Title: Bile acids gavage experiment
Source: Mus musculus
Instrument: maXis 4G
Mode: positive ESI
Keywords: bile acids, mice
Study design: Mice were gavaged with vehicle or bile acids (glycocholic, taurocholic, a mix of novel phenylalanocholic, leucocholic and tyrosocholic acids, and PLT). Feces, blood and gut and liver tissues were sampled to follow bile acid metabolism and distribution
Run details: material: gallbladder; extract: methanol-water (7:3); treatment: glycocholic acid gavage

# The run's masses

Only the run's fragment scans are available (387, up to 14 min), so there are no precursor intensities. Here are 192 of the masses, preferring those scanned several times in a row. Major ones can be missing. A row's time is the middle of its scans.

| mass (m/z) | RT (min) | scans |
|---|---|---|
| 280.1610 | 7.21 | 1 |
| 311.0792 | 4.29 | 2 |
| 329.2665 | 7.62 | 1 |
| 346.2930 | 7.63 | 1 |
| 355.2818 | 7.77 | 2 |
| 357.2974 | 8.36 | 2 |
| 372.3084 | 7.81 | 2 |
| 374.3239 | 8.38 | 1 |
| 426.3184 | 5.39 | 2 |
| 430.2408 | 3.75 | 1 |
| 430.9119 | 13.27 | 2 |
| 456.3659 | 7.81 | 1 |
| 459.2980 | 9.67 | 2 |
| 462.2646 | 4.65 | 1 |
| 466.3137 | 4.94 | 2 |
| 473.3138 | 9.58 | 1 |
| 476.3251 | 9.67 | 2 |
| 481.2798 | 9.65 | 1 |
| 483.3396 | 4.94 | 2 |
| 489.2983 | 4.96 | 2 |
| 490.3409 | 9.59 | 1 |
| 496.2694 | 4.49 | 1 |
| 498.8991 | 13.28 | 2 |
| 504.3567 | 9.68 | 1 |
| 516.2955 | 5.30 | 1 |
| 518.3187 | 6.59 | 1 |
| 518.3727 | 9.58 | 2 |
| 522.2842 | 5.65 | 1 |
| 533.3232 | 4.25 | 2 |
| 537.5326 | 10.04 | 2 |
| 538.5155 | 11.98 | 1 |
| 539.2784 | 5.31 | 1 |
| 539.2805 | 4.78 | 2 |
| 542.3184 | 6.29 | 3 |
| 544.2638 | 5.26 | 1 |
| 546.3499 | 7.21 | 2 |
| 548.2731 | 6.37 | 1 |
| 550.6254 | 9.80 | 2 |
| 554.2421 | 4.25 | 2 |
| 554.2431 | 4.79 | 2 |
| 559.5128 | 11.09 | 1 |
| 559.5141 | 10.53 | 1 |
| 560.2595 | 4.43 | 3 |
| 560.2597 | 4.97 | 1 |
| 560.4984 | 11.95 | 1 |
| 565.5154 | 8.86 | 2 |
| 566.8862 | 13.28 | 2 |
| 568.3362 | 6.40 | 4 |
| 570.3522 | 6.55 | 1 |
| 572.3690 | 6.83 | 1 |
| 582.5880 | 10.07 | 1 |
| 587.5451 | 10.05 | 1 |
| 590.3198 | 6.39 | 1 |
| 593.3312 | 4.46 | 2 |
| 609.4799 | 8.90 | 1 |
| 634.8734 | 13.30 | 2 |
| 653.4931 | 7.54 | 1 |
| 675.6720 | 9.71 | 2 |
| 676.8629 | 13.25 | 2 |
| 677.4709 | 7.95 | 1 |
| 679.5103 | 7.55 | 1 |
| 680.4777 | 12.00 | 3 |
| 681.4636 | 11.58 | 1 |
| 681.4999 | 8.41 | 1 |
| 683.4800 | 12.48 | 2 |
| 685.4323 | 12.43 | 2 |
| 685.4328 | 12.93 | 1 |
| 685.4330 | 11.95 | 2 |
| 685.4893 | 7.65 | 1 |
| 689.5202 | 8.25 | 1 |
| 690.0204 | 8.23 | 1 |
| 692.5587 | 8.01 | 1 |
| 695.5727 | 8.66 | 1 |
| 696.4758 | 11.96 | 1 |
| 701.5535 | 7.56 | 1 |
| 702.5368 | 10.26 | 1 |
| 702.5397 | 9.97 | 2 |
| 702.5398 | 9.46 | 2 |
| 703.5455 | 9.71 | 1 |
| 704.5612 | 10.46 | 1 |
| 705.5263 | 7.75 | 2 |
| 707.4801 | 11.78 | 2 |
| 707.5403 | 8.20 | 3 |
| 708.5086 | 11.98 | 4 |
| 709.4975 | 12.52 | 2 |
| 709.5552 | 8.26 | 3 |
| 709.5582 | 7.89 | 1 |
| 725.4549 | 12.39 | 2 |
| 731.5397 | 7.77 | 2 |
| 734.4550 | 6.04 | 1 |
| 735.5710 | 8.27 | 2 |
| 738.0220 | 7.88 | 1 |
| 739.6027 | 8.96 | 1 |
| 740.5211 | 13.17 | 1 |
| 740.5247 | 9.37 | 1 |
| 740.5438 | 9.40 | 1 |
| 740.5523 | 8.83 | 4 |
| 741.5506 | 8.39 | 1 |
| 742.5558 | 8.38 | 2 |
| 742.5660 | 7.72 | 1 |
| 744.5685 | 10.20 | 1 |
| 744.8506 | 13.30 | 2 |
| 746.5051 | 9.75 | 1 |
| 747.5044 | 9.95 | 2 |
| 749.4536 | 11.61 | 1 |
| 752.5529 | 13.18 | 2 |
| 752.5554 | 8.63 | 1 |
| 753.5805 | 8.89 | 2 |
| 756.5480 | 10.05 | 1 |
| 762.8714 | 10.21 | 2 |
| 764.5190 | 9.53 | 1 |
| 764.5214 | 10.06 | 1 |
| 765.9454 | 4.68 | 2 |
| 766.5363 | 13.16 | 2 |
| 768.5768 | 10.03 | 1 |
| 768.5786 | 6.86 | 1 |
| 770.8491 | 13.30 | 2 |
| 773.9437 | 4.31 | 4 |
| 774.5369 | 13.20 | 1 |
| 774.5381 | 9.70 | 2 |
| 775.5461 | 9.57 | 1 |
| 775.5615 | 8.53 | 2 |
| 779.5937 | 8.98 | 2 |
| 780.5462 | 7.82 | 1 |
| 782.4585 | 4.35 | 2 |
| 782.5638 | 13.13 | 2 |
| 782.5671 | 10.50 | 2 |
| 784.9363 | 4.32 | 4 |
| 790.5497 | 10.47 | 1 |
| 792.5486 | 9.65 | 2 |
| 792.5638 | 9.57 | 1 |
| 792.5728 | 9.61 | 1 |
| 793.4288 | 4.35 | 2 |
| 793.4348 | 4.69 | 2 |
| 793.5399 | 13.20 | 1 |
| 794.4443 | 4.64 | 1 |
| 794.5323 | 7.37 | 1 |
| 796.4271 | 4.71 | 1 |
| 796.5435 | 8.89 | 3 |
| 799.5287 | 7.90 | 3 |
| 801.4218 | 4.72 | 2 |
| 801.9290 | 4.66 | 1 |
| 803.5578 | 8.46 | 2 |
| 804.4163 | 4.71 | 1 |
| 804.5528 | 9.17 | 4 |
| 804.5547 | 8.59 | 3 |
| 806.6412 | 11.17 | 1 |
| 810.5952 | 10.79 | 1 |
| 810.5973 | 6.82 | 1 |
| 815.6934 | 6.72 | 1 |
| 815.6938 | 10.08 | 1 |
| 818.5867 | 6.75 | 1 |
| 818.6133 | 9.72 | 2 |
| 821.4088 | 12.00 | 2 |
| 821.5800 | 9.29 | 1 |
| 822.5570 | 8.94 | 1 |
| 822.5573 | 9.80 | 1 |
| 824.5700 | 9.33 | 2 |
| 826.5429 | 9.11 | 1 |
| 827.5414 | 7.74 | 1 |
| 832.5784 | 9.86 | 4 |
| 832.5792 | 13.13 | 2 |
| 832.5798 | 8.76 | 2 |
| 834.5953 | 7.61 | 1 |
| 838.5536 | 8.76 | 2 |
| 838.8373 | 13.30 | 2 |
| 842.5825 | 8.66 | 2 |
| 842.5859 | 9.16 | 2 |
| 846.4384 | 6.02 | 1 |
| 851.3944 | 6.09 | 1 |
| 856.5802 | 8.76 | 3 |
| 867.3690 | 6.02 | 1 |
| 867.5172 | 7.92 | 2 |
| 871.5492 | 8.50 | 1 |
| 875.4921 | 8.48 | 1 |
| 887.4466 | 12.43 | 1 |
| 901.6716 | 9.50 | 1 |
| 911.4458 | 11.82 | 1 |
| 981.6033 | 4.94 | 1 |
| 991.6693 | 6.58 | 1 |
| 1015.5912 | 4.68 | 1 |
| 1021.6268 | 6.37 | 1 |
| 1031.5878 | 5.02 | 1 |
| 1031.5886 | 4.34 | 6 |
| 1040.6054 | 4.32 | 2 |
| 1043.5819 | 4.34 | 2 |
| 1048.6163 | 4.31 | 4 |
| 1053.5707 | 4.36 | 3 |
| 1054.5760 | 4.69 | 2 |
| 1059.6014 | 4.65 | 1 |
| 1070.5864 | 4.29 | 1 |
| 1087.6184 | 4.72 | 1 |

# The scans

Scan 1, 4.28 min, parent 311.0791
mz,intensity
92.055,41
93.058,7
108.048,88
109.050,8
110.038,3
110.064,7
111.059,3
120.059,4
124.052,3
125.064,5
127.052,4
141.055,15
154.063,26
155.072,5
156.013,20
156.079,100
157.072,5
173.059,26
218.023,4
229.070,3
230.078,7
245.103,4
[M+H]+ of C12H14N4O4S, probably Sulfadimethoxine, COc1cc(NS(=O)(=O)c2ccc(N)cc2)nc(OC)n1. Estimated probability 0.79. Class: Benzene and substituted derivatives.
Ranked candidates for C12H14N4O4S [M+H]+: Sulfadimethoxine, COc1cc(NS(=O)(=O)c2ccc(N)cc2)nc(OC)n1 0.79; Sulfadoxine, COc1ncnc(NS(=O)(=O)c2ccc(N)cc2)c1OC 0.08; sulphamoprine, COc1cc(OC)nc(NS(=O)(=O)c2ccc(N)cc2)n1 0.07; other 0.06
Peak formulas, by exact mass: 245.103 C12H13N4O2+; 218.023 C6H8N3O4S+ from *S(=O)(=O)Nc1cc(OC)nc(OC)n1; 157.072 C5H9N4O2+; 154.063 C8H10O3+•; 141.055 C7H9O3+; 108.048 C3H10NOS+

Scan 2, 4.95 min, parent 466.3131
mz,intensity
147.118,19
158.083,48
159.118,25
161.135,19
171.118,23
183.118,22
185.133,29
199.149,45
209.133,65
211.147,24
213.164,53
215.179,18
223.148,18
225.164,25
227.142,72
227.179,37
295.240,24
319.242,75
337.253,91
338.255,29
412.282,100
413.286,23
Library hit: glycocholic acid; C26H43NO6; [M+H]+; CC(CCC(=O)NCC(=O)O)C1CCC2C3C(O)CC4CC(O)CCC4(C)C3CC(O)C12C. Belongs to Lipids and lipid-like molecules / Steroids and steroid derivatives.
Peak formulas, by exact mass: 412.282 C23H40O6+•; 337.253 C24H33O+; 319.242 C24H31+; 225.164 C17H21+; 223.148 C17H19+; 213.164 C16H21+; 209.133 C16H17+; 199.149 C15H19+; 185.133 C14H17+; 183.118 C14H15+; 159.118 C12H15+; 147.118 C11H15+

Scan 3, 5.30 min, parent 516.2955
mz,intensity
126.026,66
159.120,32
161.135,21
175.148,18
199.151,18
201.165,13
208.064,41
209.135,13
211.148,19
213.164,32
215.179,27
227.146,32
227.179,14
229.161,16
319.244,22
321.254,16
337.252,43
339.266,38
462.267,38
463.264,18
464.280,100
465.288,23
[M+H]+ of C26H45NO7S; probably Taurocholic acid, CC(CCC(=O)NCCS(=O)(=O)O)C1CCC2C3C(O)CC4CC(O)CCC4(C)C3CC(O)C12C or a near isomer. Estimated probability 0.86. Class: Steroids and steroid derivatives.
Ranked candidates for C26H45NO7S [M+H]+: Taurocholic acid, CC(CCC(=O)NCCS(=O)(=O)O)C1CCC2C3C(O)CC4CC(O)CCC4(C)C3CC(O)C12C 0.32; CC(CCC(=O)NCCS(=O)(=O)O)C1CCC2C3(O)CCC4CC(O)CCC4(C)C3CC(O)C12C 0.04; CC(CCC(=O)NCCS(=O)(=O)O)C1CCC2C3C(O)CC4CC(O)CCC4(C)C3C(O)CC12C 0.03; CC(CCC(=O)NCCS(=O)(=O)O)C1CCC2C3CC(O)C4CC(O)CCC4(C)C3CC(O)C12C 0.03; other 0.58
Peak formulas, by exact mass: 462.267 C26H40NO4S+; 319.244 C24H31+; 213.164 C16H21+; 211.148 C16H19+; 209.135 C13H21S+; 208.064 C7H14NO4S+; 201.165 C15H21+; 199.151 C12H23S+; 175.148 C13H19+; 161.135 C9H21S+; 159.120 C9H19S+

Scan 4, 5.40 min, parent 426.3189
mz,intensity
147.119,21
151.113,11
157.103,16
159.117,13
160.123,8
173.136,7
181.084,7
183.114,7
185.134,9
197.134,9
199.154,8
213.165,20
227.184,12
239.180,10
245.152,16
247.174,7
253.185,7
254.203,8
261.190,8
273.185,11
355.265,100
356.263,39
[M+NH4]+ of C24H40O5; probably cholic acid, CC(CCC(=O)O)C1CCC2C3C(O)CC4CC(O)CCC4(C)C3CC(O)C12C or a near isomer.

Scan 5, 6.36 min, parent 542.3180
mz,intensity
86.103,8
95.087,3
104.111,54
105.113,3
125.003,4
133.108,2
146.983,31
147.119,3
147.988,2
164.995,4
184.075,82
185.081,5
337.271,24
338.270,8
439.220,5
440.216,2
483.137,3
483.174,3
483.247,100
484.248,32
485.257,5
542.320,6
A weak lead: LPC 18:2, C26H50NO7P, [M+Na]+. This scan alone may not settle the call. Estimated probability 0.69.
Peak formulas, by exact mass: 542.320 precursor; 483.247 C23H41NaO7P+; 338.270 C20H36NO3+; 337.271 C19H38NaO3+

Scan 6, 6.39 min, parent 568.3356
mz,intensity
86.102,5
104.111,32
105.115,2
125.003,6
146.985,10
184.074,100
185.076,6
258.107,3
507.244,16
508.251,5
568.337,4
A weak lead: LPC 22:6, C30H50NO7P, [M+H]+. This scan alone may not settle the call. Estimated probability 0.60.
Peak formulas, by exact mass: 568.337 precursor; 146.985 C4H4O4P+

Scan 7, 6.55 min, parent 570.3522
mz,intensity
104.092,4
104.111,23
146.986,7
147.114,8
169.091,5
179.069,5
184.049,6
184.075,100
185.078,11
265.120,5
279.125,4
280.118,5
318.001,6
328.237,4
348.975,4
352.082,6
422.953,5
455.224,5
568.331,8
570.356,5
A weak lead: LPC 22:5, C30H52NO7P, [M+H]+. This scan alone may not settle the call. Estimated probability 0.53.
Peak formulas, by exact mass: 570.356 precursor; 265.120 C11H22O5P+

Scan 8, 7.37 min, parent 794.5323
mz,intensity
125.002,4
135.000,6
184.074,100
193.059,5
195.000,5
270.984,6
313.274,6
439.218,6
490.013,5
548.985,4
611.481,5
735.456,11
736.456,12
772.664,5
A weak lead: PC 36:6;O, C44H76NO9P, [M+H]+. This scan alone may not settle the call. Estimated probability 0.57.
Peak formulas, by exact mass: 736.456 C40H67NO9P+; 313.274 C19H37O3+

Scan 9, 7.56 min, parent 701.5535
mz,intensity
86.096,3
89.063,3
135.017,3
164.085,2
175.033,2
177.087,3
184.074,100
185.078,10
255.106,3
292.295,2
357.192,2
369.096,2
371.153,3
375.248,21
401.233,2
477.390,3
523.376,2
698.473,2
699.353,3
Fragments are those of a sphingomyelin. Mass fits SM 34:2;O2, C39H77N2O6P, as [M+H]+.

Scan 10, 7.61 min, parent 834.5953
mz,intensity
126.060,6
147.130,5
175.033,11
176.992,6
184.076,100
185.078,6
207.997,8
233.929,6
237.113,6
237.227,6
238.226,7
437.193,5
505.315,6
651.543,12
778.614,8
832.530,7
[M+H]+ of PC 40:6, C48H84NO8P. Estimated probability 1.00.
Peak formulas, by exact mass: 778.614 C46H85NO6P+; 237.113 C13H17O4+

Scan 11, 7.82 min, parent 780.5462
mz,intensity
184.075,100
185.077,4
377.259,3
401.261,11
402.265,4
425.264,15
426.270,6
Fragments are those of a phosphatidylcholine. Mass fits PC 36:5, C44H78NO8P, as [M+H]+. Sum composition; the individual chains are not resolved.

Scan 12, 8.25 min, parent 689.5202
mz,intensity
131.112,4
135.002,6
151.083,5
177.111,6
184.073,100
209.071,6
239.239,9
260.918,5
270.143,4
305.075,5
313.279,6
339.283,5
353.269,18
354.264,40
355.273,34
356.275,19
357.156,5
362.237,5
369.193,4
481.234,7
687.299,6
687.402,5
A weak lead: SM 32:2;O3, C37H73N2O7P, [M+H]+. Estimated probability 0.56.
Peak formulas, by exact mass: 355.273 C16H40N2O4P+; 354.264 C20H36NO4+; 353.269 C21H37O4+; 239.239 C16H31O+; 209.071 C13H9N2O+

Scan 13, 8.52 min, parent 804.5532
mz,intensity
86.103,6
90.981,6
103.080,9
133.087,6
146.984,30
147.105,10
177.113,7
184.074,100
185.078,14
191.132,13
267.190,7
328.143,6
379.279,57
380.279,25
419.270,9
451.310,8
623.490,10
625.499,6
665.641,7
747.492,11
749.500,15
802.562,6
C46H79NO8P+; most likely C46H78NO8P as [M+H]+. No structure assigned. Estimated probability 0.74. Class: Glycerophospholipids. This scan alone may not settle the call.
Peak formulas, by exact mass: 749.500 C42H72NO8P+•; 419.270 C25H40O3P+; 191.132 C12H17NO+•; 146.984 C4H4O4P+

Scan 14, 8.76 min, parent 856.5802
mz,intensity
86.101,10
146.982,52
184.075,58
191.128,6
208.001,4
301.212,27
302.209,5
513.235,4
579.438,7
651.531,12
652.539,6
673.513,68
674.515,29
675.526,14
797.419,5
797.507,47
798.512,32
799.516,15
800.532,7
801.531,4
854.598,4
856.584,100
C48H84NNaO8P+; most likely C48H84NO8P as [M+Na]+. No structure assigned. Estimated probability 0.91. Class: Glycerophospholipids.
Peak formulas, by exact mass: 856.584 precursor; 800.532 C45H78NaO8P+•; 652.539 C37H76NNaO4P+; 302.209 C17H29NNaO2+; 191.128 C9H19O4+; 146.982 C2H5NaO4P+

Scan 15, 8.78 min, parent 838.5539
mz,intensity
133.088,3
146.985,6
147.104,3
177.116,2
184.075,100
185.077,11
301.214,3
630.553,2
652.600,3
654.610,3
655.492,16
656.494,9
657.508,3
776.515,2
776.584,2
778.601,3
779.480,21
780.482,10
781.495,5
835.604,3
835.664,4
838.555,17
C46H81NO10P+; most likely C46H80NO10P as [M+H]+. No structure assigned. This scan alone may not settle the call. Estimated probability 0.72.
Peak formulas, by exact mass: 838.555 precursor; 780.482 C42H71NO10P+; 146.985 C4H4O4P+

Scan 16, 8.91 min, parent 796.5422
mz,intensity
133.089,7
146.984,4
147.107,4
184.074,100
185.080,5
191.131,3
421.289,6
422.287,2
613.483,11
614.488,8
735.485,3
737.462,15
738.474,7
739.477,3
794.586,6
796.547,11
C44H79NO9P+; most likely C44H78NO9P as [M+H]+. No structure assigned. Estimated probability 0.79. Class: Glycerophospholipids.
Peak formulas, by exact mass: 796.547 precursor; 738.474 C40H69NO9P+

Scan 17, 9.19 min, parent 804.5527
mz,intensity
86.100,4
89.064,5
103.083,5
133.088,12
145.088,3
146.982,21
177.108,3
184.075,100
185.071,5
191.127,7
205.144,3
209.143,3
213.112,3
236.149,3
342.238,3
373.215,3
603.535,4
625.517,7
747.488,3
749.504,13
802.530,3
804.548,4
C46H79NO8P+; most likely C46H78NO8P as [M+H]+. No structure assigned. Estimated probability 0.81. Class: Glycerophospholipids. This scan alone may not settle the call.

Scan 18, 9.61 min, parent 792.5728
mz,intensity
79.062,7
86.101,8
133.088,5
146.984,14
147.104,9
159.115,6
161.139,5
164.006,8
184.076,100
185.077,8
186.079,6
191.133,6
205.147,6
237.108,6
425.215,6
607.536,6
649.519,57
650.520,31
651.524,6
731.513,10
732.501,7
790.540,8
A weak lead: PC 34:1;O2, C42H82NO10P, [M+H]+. This scan alone may not settle the call. Estimated probability 0.59.
Peak formulas, by exact mass: 731.513 C39H74NO9P+•; 649.519 C36H74O7P+; 146.984 C4H4O4P+

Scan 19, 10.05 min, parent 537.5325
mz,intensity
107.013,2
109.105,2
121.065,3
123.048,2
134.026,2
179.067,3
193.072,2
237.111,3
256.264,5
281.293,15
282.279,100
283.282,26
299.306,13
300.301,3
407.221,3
[M+H]+ of C34H68N2O2; a weak lead is N-[2-(hexadecanoylamino)ethyl]hexadecanamide, CCCCCCCCCCCCCCCC(=O)NCCNC(=O)CCCCCCCCCCCCCCC or something close to it. Estimated probability 0.59. Class: Fatty Acyls. This scan alone may not settle the call.
Peak formulas, by exact mass: 299.306 C18H39N2O+; 282.279 C18H36NO+; 256.264 C16H34NO+

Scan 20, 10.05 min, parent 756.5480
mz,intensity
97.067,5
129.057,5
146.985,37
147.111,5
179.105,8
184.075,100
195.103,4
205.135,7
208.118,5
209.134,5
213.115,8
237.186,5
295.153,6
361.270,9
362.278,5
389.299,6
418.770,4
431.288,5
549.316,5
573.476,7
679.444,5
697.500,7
Likely the lipid PC 34:3 (C42H78NO8P, [M+H]+). Estimated probability 0.82.
Peak formulas, by exact mass: 237.186 C15H25O2+; 209.134 C16H17+; 208.118 C8H18NO5+; 146.985 C4H4O4P+

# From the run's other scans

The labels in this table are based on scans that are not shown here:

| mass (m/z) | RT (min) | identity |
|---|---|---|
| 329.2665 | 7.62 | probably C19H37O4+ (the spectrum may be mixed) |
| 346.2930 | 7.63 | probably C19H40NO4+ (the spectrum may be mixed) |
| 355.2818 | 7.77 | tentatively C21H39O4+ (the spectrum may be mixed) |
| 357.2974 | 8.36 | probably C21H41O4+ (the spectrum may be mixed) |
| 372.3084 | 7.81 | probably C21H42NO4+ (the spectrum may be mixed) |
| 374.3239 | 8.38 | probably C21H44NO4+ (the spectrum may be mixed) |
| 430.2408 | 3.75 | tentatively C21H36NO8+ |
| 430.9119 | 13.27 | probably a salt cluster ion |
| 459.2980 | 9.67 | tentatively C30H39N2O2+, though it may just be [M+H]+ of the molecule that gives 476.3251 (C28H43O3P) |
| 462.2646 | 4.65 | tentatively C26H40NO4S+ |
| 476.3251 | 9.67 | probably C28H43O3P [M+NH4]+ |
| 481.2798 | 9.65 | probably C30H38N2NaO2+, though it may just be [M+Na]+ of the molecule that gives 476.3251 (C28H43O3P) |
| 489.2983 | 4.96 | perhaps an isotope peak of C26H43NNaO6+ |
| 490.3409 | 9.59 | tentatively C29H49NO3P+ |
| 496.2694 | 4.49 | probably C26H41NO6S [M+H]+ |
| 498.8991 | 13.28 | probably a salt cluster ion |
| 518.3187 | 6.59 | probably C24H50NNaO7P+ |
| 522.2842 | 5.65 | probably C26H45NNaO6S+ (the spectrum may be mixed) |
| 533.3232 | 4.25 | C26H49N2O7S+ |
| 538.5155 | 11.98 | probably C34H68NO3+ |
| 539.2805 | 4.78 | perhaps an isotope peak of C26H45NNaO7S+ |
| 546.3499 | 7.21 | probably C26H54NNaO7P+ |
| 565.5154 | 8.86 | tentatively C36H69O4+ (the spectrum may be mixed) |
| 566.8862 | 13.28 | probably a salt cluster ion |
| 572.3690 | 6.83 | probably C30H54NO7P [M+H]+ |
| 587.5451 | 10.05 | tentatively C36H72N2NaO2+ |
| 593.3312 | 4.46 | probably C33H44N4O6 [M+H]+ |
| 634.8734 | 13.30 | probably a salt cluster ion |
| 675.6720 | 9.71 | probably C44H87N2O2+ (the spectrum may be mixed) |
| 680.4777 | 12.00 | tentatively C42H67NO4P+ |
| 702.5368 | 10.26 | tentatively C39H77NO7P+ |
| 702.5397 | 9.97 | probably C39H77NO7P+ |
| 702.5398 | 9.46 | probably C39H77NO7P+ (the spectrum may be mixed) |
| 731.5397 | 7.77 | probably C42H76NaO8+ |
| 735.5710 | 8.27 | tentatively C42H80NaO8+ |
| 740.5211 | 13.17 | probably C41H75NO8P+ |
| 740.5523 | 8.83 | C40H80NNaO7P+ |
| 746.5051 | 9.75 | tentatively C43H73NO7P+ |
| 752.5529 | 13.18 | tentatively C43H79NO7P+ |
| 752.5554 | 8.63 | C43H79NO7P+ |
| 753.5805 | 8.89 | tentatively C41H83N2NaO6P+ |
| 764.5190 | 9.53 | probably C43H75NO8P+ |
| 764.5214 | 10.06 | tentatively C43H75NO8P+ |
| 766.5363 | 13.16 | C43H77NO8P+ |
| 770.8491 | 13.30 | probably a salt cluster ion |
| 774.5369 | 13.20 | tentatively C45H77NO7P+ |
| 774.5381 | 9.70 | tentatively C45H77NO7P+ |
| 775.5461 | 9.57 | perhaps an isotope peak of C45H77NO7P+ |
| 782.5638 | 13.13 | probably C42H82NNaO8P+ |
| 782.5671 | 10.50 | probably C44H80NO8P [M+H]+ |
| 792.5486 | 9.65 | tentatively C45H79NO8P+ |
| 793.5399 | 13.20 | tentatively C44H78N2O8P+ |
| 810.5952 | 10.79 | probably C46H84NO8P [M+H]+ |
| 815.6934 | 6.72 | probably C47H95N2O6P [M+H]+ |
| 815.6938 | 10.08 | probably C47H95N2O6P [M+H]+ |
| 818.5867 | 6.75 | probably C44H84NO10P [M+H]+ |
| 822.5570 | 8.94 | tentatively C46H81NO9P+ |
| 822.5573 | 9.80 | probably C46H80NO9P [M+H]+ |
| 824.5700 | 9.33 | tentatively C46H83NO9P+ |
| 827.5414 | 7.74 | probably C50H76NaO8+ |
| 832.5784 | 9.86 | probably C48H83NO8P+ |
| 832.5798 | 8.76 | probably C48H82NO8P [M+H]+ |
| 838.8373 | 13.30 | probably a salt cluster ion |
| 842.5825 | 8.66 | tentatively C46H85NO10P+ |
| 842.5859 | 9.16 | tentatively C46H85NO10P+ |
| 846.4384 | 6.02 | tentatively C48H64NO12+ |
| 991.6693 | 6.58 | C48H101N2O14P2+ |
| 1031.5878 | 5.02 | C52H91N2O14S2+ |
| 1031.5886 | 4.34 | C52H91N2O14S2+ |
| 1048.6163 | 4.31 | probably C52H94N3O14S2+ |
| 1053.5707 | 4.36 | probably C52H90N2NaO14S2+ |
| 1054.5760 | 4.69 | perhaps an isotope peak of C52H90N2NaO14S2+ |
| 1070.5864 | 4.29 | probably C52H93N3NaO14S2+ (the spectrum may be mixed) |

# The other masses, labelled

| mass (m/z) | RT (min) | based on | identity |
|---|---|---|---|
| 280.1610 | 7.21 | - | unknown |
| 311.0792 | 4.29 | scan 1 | likely Sulfadimethoxine, C12H14N4O4S [M+H]+, often an added standard |
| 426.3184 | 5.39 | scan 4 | likely cholic acid or an isomer, C24H40O5 [M+NH4]+ |
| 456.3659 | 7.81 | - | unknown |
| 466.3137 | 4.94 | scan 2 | putatively glycocholic acid, C26H43NO6 [M+H]+ |
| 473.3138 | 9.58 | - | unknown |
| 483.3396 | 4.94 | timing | probably [M+NH4]+ of the molecule that gives 466.3137 (putatively glycocholic acid) |
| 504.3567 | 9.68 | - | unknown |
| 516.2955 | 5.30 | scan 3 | likely Taurocholic acid or an isomer, C26H45NO7S [M+H]+ |
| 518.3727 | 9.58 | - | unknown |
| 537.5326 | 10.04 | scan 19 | tentatively N-[2-(hexadecanoylamino)ethyl]hexadecanamide or an isomer, C34H68N2O2 [M+H]+, usually a lab contaminant |
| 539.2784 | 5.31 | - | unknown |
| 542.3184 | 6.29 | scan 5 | tentatively LPC 18:2, C26H50NO7P [M+Na]+ |
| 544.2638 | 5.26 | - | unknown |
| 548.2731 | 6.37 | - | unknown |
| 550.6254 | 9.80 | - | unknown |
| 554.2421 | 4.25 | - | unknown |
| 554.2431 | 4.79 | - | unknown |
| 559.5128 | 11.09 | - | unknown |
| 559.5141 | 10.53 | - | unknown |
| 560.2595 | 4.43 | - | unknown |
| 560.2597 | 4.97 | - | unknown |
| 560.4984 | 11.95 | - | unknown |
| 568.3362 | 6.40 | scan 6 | tentatively LPC 22:6, C30H50NO7P [M+H]+ |
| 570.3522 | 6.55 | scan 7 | tentatively LPC 22:5, C30H52NO7P [M+H]+ |
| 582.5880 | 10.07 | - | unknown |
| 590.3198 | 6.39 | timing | probably [M+Na]+ of the molecule that gives 568.3362 (tentatively LPC 22:6) |
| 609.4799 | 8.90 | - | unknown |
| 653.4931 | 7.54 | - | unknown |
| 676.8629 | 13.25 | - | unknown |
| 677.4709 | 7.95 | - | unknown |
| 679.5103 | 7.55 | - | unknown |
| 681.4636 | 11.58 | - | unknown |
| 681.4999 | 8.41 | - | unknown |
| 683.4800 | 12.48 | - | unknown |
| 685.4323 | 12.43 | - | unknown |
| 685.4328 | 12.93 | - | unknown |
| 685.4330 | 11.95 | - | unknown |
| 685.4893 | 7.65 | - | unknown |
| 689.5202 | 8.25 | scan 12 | tentatively SM 32:2;O3, C37H73N2O7P [M+H]+ |
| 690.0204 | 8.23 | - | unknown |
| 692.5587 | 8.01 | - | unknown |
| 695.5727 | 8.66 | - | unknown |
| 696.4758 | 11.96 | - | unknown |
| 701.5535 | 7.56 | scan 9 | SM 34:2;O2, C39H77N2O6P [M+H]+ |
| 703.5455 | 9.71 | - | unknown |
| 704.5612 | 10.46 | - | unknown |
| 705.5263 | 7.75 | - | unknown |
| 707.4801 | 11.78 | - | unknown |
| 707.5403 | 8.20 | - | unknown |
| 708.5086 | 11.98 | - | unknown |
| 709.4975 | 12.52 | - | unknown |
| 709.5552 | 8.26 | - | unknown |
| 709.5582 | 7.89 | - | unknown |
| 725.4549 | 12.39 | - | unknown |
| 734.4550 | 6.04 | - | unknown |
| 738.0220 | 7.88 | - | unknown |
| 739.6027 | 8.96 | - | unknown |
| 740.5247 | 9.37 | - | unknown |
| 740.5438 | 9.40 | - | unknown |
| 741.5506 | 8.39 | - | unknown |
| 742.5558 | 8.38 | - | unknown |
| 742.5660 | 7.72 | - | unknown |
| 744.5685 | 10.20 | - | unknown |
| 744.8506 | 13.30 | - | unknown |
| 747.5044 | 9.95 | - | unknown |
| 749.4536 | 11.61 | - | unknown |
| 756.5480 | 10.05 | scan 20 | likely PC 34:3, C42H78NO8P [M+H]+ |
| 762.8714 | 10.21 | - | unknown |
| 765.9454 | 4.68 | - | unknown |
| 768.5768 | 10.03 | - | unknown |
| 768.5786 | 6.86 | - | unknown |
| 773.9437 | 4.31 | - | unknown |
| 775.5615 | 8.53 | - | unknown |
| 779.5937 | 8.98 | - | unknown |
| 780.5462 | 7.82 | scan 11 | PC 36:5, C44H78NO8P [M+H]+ |
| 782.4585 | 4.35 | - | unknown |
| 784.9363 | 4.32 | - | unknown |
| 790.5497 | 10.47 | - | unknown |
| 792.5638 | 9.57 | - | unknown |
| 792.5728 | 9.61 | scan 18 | tentatively PC 34:1;O2, C42H82NO10P [M+H]+ |
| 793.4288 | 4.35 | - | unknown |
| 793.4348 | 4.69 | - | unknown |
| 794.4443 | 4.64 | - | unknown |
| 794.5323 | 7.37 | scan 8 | tentatively PC 36:6;O, C44H76NO9P [M+H]+ |
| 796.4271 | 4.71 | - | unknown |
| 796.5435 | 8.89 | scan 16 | probably C44H78NO9P [M+H]+ |
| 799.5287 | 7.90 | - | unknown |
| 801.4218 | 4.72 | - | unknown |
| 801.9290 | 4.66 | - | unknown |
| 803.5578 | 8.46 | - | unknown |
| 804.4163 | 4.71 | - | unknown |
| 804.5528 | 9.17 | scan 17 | probably C46H78NO8P [M+H]+ |
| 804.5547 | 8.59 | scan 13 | probably C46H78NO8P [M+H]+ |
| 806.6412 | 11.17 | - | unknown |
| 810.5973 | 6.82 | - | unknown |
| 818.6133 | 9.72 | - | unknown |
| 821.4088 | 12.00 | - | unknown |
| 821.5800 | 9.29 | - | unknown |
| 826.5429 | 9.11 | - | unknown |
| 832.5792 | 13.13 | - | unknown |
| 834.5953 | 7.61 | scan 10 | PC 40:6, C48H84NO8P [M+H]+ |
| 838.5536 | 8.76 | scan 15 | probably C46H80NO10P [M+H]+ |
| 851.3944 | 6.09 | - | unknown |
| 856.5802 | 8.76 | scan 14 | probably C48H84NO8P [M+Na]+ |
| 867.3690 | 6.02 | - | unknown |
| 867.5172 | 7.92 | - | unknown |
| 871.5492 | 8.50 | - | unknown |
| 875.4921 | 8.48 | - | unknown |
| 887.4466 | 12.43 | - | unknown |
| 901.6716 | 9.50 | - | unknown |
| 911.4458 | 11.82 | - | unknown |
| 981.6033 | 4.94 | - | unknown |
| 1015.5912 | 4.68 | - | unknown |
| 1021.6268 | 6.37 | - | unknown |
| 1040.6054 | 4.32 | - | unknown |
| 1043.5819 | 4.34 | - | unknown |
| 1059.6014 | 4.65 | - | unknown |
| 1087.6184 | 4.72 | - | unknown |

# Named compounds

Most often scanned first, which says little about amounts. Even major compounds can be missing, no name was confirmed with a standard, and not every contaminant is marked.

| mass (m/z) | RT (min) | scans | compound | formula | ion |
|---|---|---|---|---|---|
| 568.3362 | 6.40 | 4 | tentatively LPC 22:6 | C30H50NO7P | [M+H]+ |
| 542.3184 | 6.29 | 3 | tentatively LPC 18:2 | C26H50NO7P | [M+Na]+ |
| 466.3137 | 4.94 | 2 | putatively glycocholic acid | C26H43NO6 | [M+H]+ |
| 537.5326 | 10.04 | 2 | tentatively N-[2-(hexadecanoylamino)ethyl]hexadecanamide or an isomer, usually a lab contaminant | C34H68N2O2 | [M+H]+ |
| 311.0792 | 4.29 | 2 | likely Sulfadimethoxine, often an added standard | C12H14N4O4S | [M+H]+ |
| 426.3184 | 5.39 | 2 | likely cholic acid or an isomer | C24H40O5 | [M+NH4]+ |
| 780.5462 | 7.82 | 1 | PC 36:5 | C44H78NO8P | [M+H]+ |
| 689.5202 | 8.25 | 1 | tentatively SM 32:2;O3 | C37H73N2O7P | [M+H]+ |
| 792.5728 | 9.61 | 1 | tentatively PC 34:1;O2 | C42H82NO10P | [M+H]+ |
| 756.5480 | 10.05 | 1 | likely PC 34:3 | C42H78NO8P | [M+H]+ |
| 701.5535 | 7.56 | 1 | SM 34:2;O2 | C39H77N2O6P | [M+H]+ |
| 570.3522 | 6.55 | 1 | tentatively LPC 22:5 | C30H52NO7P | [M+H]+ |
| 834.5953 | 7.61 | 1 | PC 40:6 | C48H84NO8P | [M+H]+ |
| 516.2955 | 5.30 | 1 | likely Taurocholic acid or an isomer | C26H45NO7S | [M+H]+ |
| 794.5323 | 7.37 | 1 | tentatively PC 36:6;O | C44H76NO9P | [M+H]+ |